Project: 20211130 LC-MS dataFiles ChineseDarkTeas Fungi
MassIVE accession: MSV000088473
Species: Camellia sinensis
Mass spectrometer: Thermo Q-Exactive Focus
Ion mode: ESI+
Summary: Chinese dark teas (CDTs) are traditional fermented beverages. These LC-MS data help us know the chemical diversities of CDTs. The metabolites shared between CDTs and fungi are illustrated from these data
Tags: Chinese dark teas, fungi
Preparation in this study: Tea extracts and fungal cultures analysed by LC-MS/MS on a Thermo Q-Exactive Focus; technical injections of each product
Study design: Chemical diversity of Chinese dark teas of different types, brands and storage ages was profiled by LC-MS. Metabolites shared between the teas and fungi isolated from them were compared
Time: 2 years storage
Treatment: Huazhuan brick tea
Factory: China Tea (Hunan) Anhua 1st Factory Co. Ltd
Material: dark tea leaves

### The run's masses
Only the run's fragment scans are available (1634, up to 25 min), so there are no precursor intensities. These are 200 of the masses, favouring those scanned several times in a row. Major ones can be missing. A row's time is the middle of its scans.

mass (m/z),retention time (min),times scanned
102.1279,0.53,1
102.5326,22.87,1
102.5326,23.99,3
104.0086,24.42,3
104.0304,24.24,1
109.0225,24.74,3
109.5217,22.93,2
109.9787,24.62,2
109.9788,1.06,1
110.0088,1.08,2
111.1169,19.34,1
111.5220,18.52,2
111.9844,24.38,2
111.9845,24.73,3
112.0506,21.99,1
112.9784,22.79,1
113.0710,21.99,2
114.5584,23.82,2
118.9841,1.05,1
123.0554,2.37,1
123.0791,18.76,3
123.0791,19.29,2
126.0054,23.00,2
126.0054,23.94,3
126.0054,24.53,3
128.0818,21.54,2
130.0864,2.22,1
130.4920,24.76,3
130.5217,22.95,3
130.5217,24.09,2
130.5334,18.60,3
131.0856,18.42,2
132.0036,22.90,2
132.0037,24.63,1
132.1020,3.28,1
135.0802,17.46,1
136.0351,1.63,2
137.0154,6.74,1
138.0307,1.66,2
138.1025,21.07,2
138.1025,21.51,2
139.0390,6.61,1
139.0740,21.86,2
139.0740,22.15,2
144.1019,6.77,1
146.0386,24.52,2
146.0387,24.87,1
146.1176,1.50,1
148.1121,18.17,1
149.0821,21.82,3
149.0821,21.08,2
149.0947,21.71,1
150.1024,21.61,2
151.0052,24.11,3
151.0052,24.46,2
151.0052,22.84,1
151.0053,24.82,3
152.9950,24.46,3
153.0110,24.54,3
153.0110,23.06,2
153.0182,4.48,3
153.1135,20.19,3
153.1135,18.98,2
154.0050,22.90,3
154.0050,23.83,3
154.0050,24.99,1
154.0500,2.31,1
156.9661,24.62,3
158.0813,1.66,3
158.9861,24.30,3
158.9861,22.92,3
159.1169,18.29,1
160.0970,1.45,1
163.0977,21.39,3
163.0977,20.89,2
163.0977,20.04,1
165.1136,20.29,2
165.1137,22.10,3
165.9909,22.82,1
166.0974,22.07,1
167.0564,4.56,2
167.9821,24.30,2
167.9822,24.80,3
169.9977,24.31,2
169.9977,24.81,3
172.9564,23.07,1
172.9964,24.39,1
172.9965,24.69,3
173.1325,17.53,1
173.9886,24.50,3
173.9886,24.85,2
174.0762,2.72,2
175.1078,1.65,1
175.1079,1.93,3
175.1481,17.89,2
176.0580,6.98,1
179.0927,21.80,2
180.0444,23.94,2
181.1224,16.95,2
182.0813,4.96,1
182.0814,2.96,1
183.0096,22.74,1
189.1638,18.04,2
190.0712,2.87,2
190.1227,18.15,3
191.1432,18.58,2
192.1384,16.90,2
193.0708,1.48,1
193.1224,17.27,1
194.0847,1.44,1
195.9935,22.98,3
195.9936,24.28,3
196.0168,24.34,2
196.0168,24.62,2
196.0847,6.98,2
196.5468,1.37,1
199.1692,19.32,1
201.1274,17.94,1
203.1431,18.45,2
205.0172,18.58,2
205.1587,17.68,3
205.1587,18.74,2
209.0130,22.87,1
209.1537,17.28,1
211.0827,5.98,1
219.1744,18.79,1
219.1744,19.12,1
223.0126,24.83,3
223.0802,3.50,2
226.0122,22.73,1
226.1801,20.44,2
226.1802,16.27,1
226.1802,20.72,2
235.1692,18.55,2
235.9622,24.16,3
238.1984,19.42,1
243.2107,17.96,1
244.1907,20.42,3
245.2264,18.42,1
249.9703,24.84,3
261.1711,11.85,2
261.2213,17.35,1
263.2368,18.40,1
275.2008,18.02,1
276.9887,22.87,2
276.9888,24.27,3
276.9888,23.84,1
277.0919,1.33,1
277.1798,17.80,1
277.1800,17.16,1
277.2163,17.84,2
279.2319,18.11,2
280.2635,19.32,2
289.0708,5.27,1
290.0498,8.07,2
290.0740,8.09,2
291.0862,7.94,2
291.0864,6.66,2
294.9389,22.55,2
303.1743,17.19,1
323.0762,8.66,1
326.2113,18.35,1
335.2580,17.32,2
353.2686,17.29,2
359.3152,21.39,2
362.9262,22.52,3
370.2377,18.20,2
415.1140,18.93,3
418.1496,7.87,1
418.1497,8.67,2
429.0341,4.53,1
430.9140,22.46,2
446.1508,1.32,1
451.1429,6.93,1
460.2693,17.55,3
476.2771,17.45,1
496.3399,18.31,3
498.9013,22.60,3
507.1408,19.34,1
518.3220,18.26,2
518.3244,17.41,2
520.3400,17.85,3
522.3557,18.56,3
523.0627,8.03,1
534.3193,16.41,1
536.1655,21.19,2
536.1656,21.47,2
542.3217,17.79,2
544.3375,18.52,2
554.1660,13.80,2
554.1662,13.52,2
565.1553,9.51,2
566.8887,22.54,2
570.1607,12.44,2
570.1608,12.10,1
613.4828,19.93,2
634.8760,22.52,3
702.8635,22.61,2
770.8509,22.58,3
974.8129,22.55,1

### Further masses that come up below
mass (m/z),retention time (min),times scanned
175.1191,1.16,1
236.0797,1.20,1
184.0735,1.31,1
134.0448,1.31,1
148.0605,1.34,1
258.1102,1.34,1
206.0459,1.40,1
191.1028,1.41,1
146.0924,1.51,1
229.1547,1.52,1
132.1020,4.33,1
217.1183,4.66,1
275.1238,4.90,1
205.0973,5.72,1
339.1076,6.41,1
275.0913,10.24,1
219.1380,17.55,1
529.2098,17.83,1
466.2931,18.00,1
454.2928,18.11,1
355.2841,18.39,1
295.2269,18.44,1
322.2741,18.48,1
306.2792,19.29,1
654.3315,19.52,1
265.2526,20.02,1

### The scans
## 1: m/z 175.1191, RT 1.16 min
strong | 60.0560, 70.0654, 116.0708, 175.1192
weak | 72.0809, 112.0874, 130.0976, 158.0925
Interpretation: C6H14N4O2, seen as [M+H]+. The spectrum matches Arginine, N=C(N)NCCCC(N)C(=O)O (MSI level 2).
Peaks: 70.0654 = C4H8N+ (C2H7N3O2 lost) | 72.0809 = C4H10N+ (C2H5N3O2 lost) | 112.0874 = C5H10N3+ (CH5NO2 lost) | 116.0708 = C5H10NO2+ (*CCCC(N)C(=O)O) | 130.0976 = C5H12N3O+ (CH3NO lost) | 158.0925 = C6H12N3O2+ (NH3 lost) | 175.1192 = precursor

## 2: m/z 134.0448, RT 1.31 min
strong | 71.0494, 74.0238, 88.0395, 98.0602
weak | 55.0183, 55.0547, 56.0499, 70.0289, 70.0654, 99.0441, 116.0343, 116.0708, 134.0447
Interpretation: Best structure, with high confidence: Aspartic acid, NC(CC(=O)O)C(=O)O (C4H7NO4, [M+H]+). (p = 0.94).
Peaks: 55.0183 = C3H3O+ (CH5NO3 lost) | 56.0499 = C3H6N+ (CH2O4 lost) | 70.0289 = C3H4NO+ (CH2O2 + H2O lost) | 74.0238 = C2H4NO2+ (C2H4O2 lost) | 88.0395 = C3H6NO2+ (CH2O2 lost) | 116.0343 = C4H6NO3+ (H2O lost) | 134.0447 = precursor
Candidates for C4H7NO4 [M+H]+, with the chance of each: Aspartic acid, NC(CC(=O)O)C(=O)O, p=94% | none of these, p=6%

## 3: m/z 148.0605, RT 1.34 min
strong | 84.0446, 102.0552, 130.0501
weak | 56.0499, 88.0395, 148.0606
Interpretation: Level 2: glutamic acid | C5H9NO4 | [M+H]+ | NC(CCC(=O)O)C(=O)O.
Peaks: 56.0499 = C3H6N+ (C2H4O4 lost) | 84.0446 = C4H6NO+ (CH2O2 + H2O lost) | 102.0552 = C4H8NO2+ (CH2O2 lost) | 130.0501 = C5H8NO3+ (H2O lost) | 148.0606 = precursor

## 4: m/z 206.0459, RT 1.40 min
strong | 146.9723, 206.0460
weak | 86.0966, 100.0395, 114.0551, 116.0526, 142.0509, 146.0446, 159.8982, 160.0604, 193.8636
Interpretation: [M+Na]+ of C5H13NO4S, probably choline sulfate, C[N+](C)(C)CCOS(=O)(=O)[O-]. (p = 0.81). Likely class: Organic sulfuric acids and derivatives.
Peaks: 86.0966 = C5H12N+ (HNaO4S lost) | 100.0395 = C4H6NO2+ | 114.0551 = C5H8NO2+ | 146.9723 = C2H4NaO4S+ (C3H9N lost) | 206.0460 = precursor
Candidates for C5H13NO4S [M+Na]+, with the chance of each: choline sulfate, C[N+](C)(C)CCOS(=O)(=O)[O-], p=81% | none of these, p=19%

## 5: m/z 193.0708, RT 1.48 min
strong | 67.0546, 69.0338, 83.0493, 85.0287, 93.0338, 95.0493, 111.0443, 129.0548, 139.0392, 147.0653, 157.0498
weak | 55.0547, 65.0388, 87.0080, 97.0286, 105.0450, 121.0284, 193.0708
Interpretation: C7H12O6, seen as [M+H]+. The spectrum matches Quinic acid, O=C(O)C1(O)CC(O)C(O)C(O)C1 (MSI level 2).
Peaks: 55.0547 = C4H7+ (C3H6O6 lost) | 65.0388 = C5H5+ | 67.0546 = C5H7+ (C2H6O6 lost) | 69.0338 = C4H5O+ (C3H8O5 lost) | 83.0493 = C5H7O+ (C2H6O5 lost) | 85.0287 = C4H5O2+ (C3H8O4 lost) | 87.0080 = C3H3O3+ (C4H10O3 lost) | 93.0338 = C6H5O+ | 95.0493 = C6H7O+ | 97.0286 = C5H5O2+ | 111.0443 = C6H7O2+ | 121.0284 = C7H5O2+ | 129.0548 = C6H9O3+ (CH2O2 + H2O lost) | 139.0392 = C7H7O3+ (3 H2O lost) | 147.0653 = C6H11O4+ (CH2O2 lost) | 157.0498 = C7H9O4+ (2 H2O lost) | 193.0708 = precursor

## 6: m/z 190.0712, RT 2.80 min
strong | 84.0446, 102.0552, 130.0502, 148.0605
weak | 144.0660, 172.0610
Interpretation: Putatively N-acetyl-dl-glutamic acid (C7H11NO5, [M+H]+): CC(=O)NC(CCC(=O)O)C(=O)O.
Peaks: 84.0446 = C4H6NO+ (C3H6O4 lost) | 102.0552 = C4H8NO2+ (C3H4O3 lost) | 130.0502 = C5H8NO3+ (*CC(NC(C)=O)C(=O)O) | 144.0660 = C6H10NO3+ (CH2O2 lost) | 148.0605 = C5H10NO4+ (C2H2O lost) | 172.0610 = C7H10NO4+ (H2O lost)

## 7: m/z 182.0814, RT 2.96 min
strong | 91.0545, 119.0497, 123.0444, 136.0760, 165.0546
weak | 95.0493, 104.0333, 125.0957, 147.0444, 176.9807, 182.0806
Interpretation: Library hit: Tyrosine; C9H11NO3; [M+H]+; NC(Cc1ccc(O)cc1)C(=O)O.
Peaks: 91.0545 = C7H7+ (C2H5NO3 lost) | 95.0493 = C6H7O+ (C3H5NO2 lost) | 119.0497 = C8H7O+ (CH5NO2 lost) | 123.0444 = C7H7O2+ (C2H5NO lost) | 136.0760 = C8H10NO+ (CH2O2 lost) | 147.0444 = C9H7O2+ (H2O + NH3 lost) | 165.0546 = C9H9O3+ (NH3 lost) | 182.0806 = precursor

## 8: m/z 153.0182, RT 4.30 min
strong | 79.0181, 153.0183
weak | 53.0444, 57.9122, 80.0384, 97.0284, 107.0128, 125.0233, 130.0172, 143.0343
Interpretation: Best structure, with high confidence: Gallic acid, O=C(O)c1cc(O)c(O)c(O)c1 (C7H6O5, [M+H-H2O]+). (p = 0.97).
Peaks: 79.0181 = C5H3O+ (C2H2O3 lost) | 97.0284 = C5H5O2+ (C2O2 lost) | 125.0233 = C6H5O3+ (CO lost) | 153.0183 = precursor
Candidates for C7H6O5 [M+H-H2O]+, with the chance of each: Gallic acid, O=C(O)c1cc(O)c(O)c(O)c1, p=97% | none of these, p=3%

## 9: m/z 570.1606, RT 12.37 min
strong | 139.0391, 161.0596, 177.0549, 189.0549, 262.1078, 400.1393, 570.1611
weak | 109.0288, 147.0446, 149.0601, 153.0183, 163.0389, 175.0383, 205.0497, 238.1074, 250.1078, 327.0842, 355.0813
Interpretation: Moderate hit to Purines V-VIII gallate, CCN1C(=O)CCC1c1c(O)cc(O)c2c1OC(c1cc(O)c(O)c(O)c1)C(OC(=O)c1cc(O)c(O)c(O)c1)C2; C28H27NO12 as [M+H]+. The formula is firmer than the structure.
Peaks: 139.0391 = C7H7O3+ | 149.0601 = C9H9O2+ | 153.0183 = C7H5O4+ | 161.0596 = C10H9O2+ | 163.0389 = C9H7O3+ | 175.0383 = C10H7O3+ | 177.0549 = C10H9O3+ | 189.0549 = C11H9O3+ | 205.0497 = C11H9O4+ | 238.1074 = C12H16NO4+ | 250.1078 = C13H16NO4+ | 262.1078 = C14H16NO4+ | 355.0813 = C19H15O7+ | 400.1393 = C21H22NO7+ (C7H6O5 lost) | 570.1611 = precursor

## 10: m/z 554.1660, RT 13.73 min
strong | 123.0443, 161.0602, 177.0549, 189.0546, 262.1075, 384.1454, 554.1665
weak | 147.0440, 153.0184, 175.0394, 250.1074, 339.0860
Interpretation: Tentatively Purines I-IV gallate, CCN1C(=O)CCC1c1c(O)cc(O)c2c1OC(c1ccc(O)c(O)c1)C(OC(=O)c1cc(O)c(O)c(O)c1)C2 (C28H27NO11, [M+H]+). (p = 0.60).
Peaks: 123.0443 = C7H7O2+ | 147.0440 = C9H7O2+ | 153.0184 = C7H5O4+ | 161.0602 = C10H9O2+ | 177.0549 = C10H9O3+ | 189.0546 = C11H9O3+ | 250.1074 = C13H16NO4+ | 262.1075 = C14H16NO4+ | 339.0860 = C19H15O6+ | 384.1454 = C21H22NO6+ (C7H6O5 lost) | 554.1665 = precursor
Candidates for C28H27NO11 [M+H]+, with the chance of each: Purines I-IV gallate, CCN1C(=O)CCC1c1c(O)cc(O)c2c1OC(c1ccc(O)c(O)c1)C(OC(=O)c1cc(O)c(O)c(O)c1)C2, p=60% | none of these, p=40%

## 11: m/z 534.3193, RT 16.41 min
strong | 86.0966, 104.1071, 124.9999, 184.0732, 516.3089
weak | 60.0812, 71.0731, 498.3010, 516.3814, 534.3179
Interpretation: Likely the lipid PC 18:2 (C26H48NO8P, [M+H]+). (p = 0.76).
Peaks: 60.0812 = C3H10N+ | 86.0966 = C5H12N+ | 104.1071 = C5H14NO+ | 124.9999 = C2H6O4P+ | 184.0732 = C5H15NO4P+ | 516.3089 = C26H47NO7P+ (H2O lost) | 534.3179 = precursor

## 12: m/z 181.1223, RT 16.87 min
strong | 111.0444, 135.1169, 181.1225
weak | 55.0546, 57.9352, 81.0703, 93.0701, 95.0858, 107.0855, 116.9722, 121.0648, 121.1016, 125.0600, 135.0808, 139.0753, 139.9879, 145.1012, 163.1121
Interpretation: Tentative: Dihydroactinidiolide (C11H16O2, [M+H]+), C12(C)CCCC(C)(C)C1=CC(=O)O2, or a close isomer.
Peaks: 55.0546 = C4H7+ (C7H10O2 lost) | 81.0703 = C6H9+ (C5H8O2 lost) | 93.0701 = C7H9+ (C4H8O2 lost) | 95.0858 = C7H11+ (C4H6O2 lost) | 107.0855 = C8H11+ (C3H6O2 lost) | 111.0444 = C6H7O2+ (C5H10 lost) | 121.0648 = C8H9O+ (C3H8O lost) | 121.1016 = C9H13+ (C2H4O2 lost) | 125.0600 = C7H9O2+ (C4H8 lost) | 135.1169 = C10H15+ (CH2O2 lost) | 139.0753 = C8H11O2+ (C3H6 lost) | 145.1012 = C11H13+ (2 H2O lost) | 163.1121 = C11H15O+ (H2O lost) | 181.1225 = precursor

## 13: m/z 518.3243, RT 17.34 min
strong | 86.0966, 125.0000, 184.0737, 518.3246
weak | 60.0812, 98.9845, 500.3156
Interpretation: [M+H]+ of LPC 18:3, C26H48NO7P (rule-based lipid annotation). The chain is known only by its carbons and double bonds.
Peaks: 60.0812 = C3H10N+ | 86.0966 = C5H12N+ | 98.9845 = H4O4P+ | 125.0000 = C2H6O4P+ | 184.0737 = C5H15NO4P+ | 518.3246 = precursor

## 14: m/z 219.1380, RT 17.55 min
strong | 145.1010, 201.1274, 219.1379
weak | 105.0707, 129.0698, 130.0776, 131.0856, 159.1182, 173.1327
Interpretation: [M+H]+ of C14H18O2; a weak lead is Pterosin B, Cc1cc2c(c(C)c1CCO)C(=O)C(C)C2 or something close to it. (p = 0.61).
Peaks: 105.0707 = C8H9+ (C6H10O2 lost) | 129.0698 = C10H9+ (C4H10O2 lost) | 131.0856 = C10H11+ (C4H8O2 lost) | 145.1010 = C11H13+ (C3H6O2 lost) | 173.1327 = C13H17+ (CH2O2 lost) | 201.1274 = C14H17O+ (H2O lost) | 219.1379 = precursor
Candidates for C14H18O2 [M+H]+, with the chance of each: Pterosin B, Cc1cc2c(c(C)c1CCO)C(=O)C(C)C2, p=45% | 5-ethyl-3-hydroxy-3,8-dimethyl-1,2-dihydroazulen-6-one, CCc1cc2c(c(C)cc1=O)CCC2(C)O, p=3% | none of these, p=52%

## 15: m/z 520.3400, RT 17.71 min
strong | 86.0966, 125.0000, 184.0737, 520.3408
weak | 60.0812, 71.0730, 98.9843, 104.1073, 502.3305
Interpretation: LPC 18:2, C26H50NO7P, [M+H]+; lysophosphatidylcholine by its class-specific fragments. The chain is known only by its carbons and double bonds.
Peaks: 60.0812 = C3H10N+ | 86.0966 = C5H12N+ | 98.9843 = H4O4P+ | 125.0000 = C2H6O4P+ | 184.0737 = C5H15NO4P+ | 502.3305 = C26H49NO6P+ (H2O lost) | 520.3408 = precursor

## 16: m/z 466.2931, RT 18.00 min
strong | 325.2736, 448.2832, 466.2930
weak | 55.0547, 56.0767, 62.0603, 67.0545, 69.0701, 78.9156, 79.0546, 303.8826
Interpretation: Lipid: LPE 17:1 (C22H44NO7P, [M+H]+).
Peaks: 55.0547 = C4H7+ | 62.0603 = C2H8NO+ | 67.0545 = C5H7+ | 69.0701 = C5H9+ | 79.0546 = C6H7+ | 325.2736 = C20H37O3+ (C2H8NO4P lost) | 448.2832 = C22H43NO6P+ (H2O lost) | 466.2930 = precursor

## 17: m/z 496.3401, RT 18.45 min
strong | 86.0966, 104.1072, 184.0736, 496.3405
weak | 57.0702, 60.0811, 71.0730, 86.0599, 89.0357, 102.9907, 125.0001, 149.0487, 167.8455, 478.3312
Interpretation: Level 3: LPC 16:0 | C24H50NO7P | [M+H]+.
Peaks: 57.0702 = C4H9+ | 60.0811 = C3H10N+ | 86.0966 = C5H12N+ | 104.1072 = C5H14NO+ | 125.0001 = C2H6O4P+ | 184.0736 = C5H15NO4P+ | 478.3312 = C24H49NO6P+ (H2O lost) | 496.3405 = precursor

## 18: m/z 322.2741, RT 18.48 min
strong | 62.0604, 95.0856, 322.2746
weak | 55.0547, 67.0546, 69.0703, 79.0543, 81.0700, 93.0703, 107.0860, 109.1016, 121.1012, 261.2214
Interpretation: Tentatively the lipid NAE 18:3 (C20H35NO2, [M+H]+). (p = 0.95).
Peaks: 55.0547 = C4H7+ | 62.0604 = C2H8NO+ | 67.0546 = C5H7+ | 79.0543 = C6H7+ | 81.0700 = C6H9+ | 93.0703 = C7H9+ | 95.0856 = C7H11+ | 107.0860 = C8H11+ | 261.2214 = C18H29O+ (C2H7NO lost) | 322.2746 = precursor

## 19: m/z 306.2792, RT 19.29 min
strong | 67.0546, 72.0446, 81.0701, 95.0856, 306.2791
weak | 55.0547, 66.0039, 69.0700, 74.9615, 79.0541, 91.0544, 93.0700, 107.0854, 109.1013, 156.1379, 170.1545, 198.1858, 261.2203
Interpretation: Tentatively the lipid FA 18:3 amide of ethylamine (C20H35NO, [M+H]+). (p = 0.56).
Peaks: 55.0547 = C4H7+ | 67.0546 = C5H7+ | 69.0700 = C5H9+ | 72.0446 = C3H6NO+ | 79.0541 = C6H7+ | 81.0701 = C6H9+ | 91.0544 = C7H7+ | 93.0700 = C7H9+ | 95.0856 = C7H11+ | 107.0854 = C8H11+ (C12H25NO lost) | 109.1013 = C8H13+ (C12H23NO lost) | 156.1379 = C9H18NO+ (C11H18 lost) | 170.1545 = C10H20NO+ (C10H16 lost) | 198.1858 = C12H24NO+ (C8H12 lost) | 306.2791 = precursor

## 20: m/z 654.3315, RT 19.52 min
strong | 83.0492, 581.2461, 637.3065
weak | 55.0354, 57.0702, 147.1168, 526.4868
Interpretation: Tentatively CC(C)(C)c1ccc(OP2(=O)OCC3(CO2)COP(=O)(Oc2ccc(C(C)(C)C)cc2C(C)(C)C)OC3)c(C(C)(C)C)c1 (C33H50O8P2, [M+NH4]+). A better scan would help confirm this. (p = 0.57).
Peaks: 57.0702 = C4H9+ | 83.0492 = C5H7O+ | 637.3065 = C33H51O8P2+ (NH3 lost)
Candidates for C33H50O8P2 [M+NH4]+, with the chance of each: CC(C)(C)c1ccc(OP2(=O)OCC3(CO2)COP(=O)(Oc2ccc(C(C)(C)C)cc2C(C)(C)C)OC3)c(C(C)(C)C)c1, p=57% | none of these, p=43%

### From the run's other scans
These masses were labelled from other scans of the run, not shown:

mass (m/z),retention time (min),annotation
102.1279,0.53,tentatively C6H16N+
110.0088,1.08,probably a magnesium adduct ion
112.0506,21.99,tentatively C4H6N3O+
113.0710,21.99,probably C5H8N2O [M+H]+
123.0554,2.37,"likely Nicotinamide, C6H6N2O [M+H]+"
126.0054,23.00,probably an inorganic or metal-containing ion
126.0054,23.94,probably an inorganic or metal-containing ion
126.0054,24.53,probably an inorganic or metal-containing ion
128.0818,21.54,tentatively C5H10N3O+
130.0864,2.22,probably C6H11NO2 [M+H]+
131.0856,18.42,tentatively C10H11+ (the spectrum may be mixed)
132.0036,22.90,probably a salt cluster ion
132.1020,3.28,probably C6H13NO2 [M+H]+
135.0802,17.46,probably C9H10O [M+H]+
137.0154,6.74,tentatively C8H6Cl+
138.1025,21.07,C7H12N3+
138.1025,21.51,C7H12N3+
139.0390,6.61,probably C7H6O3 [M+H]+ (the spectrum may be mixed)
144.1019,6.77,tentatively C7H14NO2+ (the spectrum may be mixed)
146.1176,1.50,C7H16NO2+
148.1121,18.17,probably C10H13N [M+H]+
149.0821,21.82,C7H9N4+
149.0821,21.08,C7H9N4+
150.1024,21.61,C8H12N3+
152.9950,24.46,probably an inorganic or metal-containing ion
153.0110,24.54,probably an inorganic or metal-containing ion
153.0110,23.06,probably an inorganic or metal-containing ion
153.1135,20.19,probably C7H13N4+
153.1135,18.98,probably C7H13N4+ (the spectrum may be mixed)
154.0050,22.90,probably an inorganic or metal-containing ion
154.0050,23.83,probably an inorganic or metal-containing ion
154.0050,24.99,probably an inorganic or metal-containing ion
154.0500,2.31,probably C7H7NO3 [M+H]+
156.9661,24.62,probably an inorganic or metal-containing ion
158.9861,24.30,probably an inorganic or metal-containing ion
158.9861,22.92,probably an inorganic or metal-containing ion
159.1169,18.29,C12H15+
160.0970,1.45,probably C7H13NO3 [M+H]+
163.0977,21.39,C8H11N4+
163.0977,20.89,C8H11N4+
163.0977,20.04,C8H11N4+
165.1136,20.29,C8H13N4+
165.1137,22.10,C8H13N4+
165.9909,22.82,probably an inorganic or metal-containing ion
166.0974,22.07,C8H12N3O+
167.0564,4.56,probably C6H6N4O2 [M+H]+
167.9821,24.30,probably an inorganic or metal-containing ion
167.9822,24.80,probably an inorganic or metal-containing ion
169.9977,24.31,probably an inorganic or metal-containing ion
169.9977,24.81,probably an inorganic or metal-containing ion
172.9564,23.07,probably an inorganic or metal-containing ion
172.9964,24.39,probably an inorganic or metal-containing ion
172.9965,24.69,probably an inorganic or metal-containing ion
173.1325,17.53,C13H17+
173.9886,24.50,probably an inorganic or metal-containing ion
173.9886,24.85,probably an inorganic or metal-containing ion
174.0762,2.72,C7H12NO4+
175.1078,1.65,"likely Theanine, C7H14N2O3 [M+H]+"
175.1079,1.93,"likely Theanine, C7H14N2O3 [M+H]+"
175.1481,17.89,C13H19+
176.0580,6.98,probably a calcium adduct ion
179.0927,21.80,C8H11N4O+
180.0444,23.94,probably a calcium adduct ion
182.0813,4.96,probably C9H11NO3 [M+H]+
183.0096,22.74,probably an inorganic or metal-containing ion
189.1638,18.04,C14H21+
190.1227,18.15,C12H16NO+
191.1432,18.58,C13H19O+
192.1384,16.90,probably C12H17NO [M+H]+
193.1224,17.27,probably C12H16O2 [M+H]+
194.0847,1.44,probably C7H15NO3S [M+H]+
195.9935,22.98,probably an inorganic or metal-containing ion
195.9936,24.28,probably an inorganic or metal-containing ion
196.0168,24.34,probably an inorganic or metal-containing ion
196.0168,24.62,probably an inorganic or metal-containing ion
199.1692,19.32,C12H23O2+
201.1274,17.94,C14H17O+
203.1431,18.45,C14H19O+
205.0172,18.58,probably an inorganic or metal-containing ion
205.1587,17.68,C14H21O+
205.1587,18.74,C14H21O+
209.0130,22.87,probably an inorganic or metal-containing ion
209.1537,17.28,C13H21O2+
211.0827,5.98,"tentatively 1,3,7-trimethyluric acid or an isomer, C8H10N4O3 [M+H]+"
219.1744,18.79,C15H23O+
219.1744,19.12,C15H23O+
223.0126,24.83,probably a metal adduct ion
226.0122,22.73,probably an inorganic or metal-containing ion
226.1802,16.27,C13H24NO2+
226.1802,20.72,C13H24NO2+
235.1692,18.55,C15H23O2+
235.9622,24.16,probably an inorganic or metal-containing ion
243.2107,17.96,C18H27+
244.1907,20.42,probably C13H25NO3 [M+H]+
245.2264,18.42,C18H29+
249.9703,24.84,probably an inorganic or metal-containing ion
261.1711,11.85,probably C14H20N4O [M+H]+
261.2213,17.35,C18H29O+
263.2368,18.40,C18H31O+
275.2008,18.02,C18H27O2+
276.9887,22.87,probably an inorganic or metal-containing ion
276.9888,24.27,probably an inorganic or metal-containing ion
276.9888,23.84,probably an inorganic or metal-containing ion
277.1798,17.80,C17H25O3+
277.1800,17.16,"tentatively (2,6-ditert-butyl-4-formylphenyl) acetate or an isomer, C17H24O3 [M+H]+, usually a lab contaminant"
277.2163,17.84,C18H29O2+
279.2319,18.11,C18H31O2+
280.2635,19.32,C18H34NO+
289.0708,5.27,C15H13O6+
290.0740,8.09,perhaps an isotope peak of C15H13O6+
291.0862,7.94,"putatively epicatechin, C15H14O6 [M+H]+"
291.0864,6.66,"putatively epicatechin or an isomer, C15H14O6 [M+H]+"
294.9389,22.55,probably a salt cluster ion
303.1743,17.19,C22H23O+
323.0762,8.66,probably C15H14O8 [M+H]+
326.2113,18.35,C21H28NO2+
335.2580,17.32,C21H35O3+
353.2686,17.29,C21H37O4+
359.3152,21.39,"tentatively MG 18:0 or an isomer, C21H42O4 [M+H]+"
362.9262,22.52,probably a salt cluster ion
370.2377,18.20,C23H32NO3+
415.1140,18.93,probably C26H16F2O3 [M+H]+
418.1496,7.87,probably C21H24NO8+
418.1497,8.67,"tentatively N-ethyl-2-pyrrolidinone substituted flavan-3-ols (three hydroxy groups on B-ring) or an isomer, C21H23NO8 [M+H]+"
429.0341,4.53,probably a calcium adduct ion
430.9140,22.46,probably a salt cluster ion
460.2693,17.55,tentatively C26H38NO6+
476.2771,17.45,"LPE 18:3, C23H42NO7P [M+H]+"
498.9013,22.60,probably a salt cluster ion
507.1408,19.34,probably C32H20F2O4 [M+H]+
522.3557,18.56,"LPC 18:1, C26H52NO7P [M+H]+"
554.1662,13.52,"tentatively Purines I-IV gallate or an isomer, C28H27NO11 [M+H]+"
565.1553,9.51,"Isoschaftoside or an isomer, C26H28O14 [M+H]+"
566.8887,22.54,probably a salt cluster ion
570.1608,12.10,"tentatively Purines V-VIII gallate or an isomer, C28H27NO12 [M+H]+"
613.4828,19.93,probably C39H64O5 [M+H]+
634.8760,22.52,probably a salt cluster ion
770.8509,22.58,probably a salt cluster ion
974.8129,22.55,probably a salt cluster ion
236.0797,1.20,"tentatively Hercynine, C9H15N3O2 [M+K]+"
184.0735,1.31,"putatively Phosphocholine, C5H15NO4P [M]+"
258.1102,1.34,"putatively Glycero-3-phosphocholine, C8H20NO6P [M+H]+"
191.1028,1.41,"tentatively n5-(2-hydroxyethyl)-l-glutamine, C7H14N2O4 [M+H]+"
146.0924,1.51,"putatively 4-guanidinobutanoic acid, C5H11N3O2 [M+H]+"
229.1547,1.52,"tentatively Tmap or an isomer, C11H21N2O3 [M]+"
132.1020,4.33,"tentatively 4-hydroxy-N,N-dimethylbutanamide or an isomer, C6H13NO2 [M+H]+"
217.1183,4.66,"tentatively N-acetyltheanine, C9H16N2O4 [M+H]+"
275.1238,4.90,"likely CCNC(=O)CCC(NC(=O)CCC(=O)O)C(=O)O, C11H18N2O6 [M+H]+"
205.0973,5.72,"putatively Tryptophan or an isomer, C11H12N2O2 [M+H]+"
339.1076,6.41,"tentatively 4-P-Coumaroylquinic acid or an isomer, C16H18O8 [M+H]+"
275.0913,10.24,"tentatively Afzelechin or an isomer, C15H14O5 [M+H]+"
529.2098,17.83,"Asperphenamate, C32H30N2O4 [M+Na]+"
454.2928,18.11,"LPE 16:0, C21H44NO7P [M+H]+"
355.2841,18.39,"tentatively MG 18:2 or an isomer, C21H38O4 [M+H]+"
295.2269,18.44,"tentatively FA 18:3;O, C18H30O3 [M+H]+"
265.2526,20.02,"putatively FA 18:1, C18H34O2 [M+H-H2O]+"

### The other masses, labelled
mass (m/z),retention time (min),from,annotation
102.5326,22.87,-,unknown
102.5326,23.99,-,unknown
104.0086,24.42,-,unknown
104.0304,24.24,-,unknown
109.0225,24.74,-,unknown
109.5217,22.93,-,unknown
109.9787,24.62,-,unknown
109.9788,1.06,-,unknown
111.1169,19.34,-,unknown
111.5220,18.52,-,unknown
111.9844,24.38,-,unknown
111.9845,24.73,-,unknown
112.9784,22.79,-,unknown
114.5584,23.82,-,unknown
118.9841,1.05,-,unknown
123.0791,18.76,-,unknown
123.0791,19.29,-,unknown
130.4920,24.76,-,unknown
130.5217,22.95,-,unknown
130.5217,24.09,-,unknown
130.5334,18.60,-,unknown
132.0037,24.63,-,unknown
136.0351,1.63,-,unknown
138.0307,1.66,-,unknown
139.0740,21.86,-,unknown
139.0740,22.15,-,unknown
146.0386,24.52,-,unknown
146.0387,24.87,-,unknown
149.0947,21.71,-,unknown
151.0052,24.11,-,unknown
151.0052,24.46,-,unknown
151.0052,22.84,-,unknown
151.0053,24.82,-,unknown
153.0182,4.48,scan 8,"Gallic acid, C7H6O5 [M+H-H2O]+"
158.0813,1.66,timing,probably [M+H-NH3]+ of the molecule that gives 175.1078 (likely Theanine)
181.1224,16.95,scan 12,"tentatively Dihydroactinidiolide or an isomer, C11H16O2 [M+H]+"
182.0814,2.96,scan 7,"putatively Tyrosine, C9H11NO3 [M+H]+"
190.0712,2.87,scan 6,"putatively N-acetyl-dl-glutamic acid, C7H11NO5 [M+H]+"
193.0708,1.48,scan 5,"putatively Quinic acid, C7H12O6 [M+H]+"
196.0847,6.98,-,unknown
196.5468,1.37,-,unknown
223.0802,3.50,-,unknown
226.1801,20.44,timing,probably [M+H-H2O]+ of the molecule that gives 244.1907 (C13H25NO3)
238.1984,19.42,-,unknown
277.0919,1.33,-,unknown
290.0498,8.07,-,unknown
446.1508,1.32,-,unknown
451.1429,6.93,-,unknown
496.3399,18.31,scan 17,"LPC 16:0, C24H50NO7P [M+H]+"
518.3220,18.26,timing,probably [M+Na]+ of the molecule that gives 496.3399 (LPC 16:0)
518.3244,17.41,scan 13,"LPC 18:3, C26H48NO7P [M+H]+"
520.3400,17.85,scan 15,"LPC 18:2, C26H50NO7P [M+H]+"
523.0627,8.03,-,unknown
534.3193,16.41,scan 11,"likely PC 18:2, C26H48NO8P [M+H]+"
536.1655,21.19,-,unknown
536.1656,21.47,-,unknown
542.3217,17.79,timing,probably [M+Na]+ of the molecule that gives 520.3400 (LPC 18:2)
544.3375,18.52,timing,probably [M+Na]+ of the molecule that gives 522.3557 (LPC 18:1)
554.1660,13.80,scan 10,"tentatively Purines I-IV gallate, C28H27NO11 [M+H]+"
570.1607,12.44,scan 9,"tentatively Purines V-VIII gallate or an isomer, C28H27NO12 [M+H]+"
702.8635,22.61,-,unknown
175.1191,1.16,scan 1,"putatively Arginine, C6H14N4O2 [M+H]+"
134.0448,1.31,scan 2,"Aspartic acid, C4H7NO4 [M+H]+"
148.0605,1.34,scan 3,"putatively glutamic acid, C5H9NO4 [M+H]+"
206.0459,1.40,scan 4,"likely choline sulfate, C5H13NO4S [M+Na]+"
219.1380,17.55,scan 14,"tentatively Pterosin B or an isomer, C14H18O2 [M+H]+"
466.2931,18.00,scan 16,"LPE 17:1, C22H44NO7P [M+H]+"
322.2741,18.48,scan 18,"tentatively NAE 18:3, C20H35NO2 [M+H]+"
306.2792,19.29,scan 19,"tentatively FA 18:3 amide of ethylamine, C20H35NO [M+H]+"
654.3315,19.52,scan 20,"tentatively CC(C)(C)c1ccc(OP2(=O)OCC3(CO2)COP(=O)(Oc2ccc(C(C)(C)C)cc2C(C)(C)C)OC3)c(C(C)(C)C)c1, C33H50O8P2 [M+NH4]+, usually a lab contaminant"

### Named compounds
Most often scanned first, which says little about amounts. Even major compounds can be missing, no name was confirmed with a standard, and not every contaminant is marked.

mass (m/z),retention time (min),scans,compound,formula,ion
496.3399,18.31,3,LPC 16:0,C24H50NO7P,[M+H]+
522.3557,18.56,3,LPC 18:1,C26H52NO7P,[M+H]+
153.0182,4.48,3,Gallic acid,C7H6O5,[M+H-H2O]+
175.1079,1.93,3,likely Theanine,C7H14N2O3,[M+H]+
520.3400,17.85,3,LPC 18:2,C26H50NO7P,[M+H]+
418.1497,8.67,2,tentatively N-ethyl-2-pyrrolidinone substituted flavan-3-ols (three hydroxy groups on B-ring) or an isomer,C21H23NO8,[M+H]+
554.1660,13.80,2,tentatively Purines I-IV gallate,C28H27NO11,[M+H]+
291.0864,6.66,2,putatively epicatechin or an isomer,C15H14O6,[M+H]+
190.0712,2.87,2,putatively N-acetyl-dl-glutamic acid,C7H11NO5,[M+H]+
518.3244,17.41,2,LPC 18:3,C26H48NO7P,[M+H]+
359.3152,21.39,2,tentatively MG 18:0 or an isomer,C21H42O4,[M+H]+
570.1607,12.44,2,tentatively Purines V-VIII gallate or an isomer,C28H27NO12,[M+H]+
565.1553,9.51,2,Isoschaftoside or an isomer,C26H28O14,[M+H]+
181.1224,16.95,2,tentatively Dihydroactinidiolide or an isomer,C11H16O2,[M+H]+
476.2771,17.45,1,LPE 18:3,C23H42NO7P,[M+H]+
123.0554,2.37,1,likely Nicotinamide,C6H6N2O,[M+H]+
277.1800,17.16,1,"tentatively (2,6-ditert-butyl-4-formylphenyl) acetate or an isomer, usually a lab contaminant",C17H24O3,[M+H]+
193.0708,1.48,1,putatively Quinic acid,C7H12O6,[M+H]+
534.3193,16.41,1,likely PC 18:2,C26H48NO8P,[M+H]+
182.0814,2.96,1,putatively Tyrosine,C9H11NO3,[M+H]+
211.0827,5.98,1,"tentatively 1,3,7-trimethyluric acid or an isomer",C8H10N4O3,[M+H]+
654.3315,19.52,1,"tentatively CC(C)(C)c1ccc(OP2(=O)OCC3(CO2)COP(=O)(Oc2ccc(C(C)(C)C)cc2C(C)(C)C)OC3)c(C(C)(C)C)c1, usually a lab contaminant",C33H50O8P2,[M+NH4]+
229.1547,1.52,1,tentatively Tmap or an isomer,C11H21N2O3,[M]+
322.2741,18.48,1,tentatively NAE 18:3,C20H35NO2,[M+H]+
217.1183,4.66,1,tentatively N-acetyltheanine,C9H16N2O4,[M+H]+
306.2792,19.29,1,tentatively FA 18:3 amide of ethylamine,C20H35NO,[M+H]+
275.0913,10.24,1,tentatively Afzelechin or an isomer,C15H14O5,[M+H]+
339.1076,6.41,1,tentatively 4-P-Coumaroylquinic acid or an isomer,C16H18O8,[M+H]+
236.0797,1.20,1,tentatively Hercynine,C9H15N3O2,[M+K]+
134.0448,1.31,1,Aspartic acid,C4H7NO4,[M+H]+
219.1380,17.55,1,tentatively Pterosin B or an isomer,C14H18O2,[M+H]+
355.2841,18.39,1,tentatively MG 18:2 or an isomer,C21H38O4,[M+H]+
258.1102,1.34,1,putatively Glycero-3-phosphocholine,C8H20NO6P,[M+H]+
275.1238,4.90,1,likely CCNC(=O)CCC(NC(=O)CCC(=O)O)C(=O)O,C11H18N2O6,[M+H]+
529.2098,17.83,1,Asperphenamate,C32H30N2O4,[M+Na]+
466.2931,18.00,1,LPE 17:1,C22H44NO7P,[M+H]+
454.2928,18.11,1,LPE 16:0,C21H44NO7P,[M+H]+
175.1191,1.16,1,putatively Arginine,C6H14N4O2,[M+H]+
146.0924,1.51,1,putatively 4-guanidinobutanoic acid,C5H11N3O2,[M+H]+
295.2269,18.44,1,tentatively FA 18:3;O,C18H30O3,[M+H]+
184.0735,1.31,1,putatively Phosphocholine,C5H15NO4P,[M]+
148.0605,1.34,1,putatively glutamic acid,C5H9NO4,[M+H]+
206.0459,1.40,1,likely choline sulfate,C5H13NO4S,[M+Na]+
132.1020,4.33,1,"tentatively 4-hydroxy-N,N-dimethylbutanamide or an isomer",C6H13NO2,[M+H]+
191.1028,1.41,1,tentatively n5-(2-hydroxyethyl)-l-glutamine,C7H14N2O4,[M+H]+
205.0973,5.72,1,putatively Tryptophan or an isomer,C11H12N2O2,[M+H]+
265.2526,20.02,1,putatively FA 18:1,C18H34O2,[M+H-H2O]+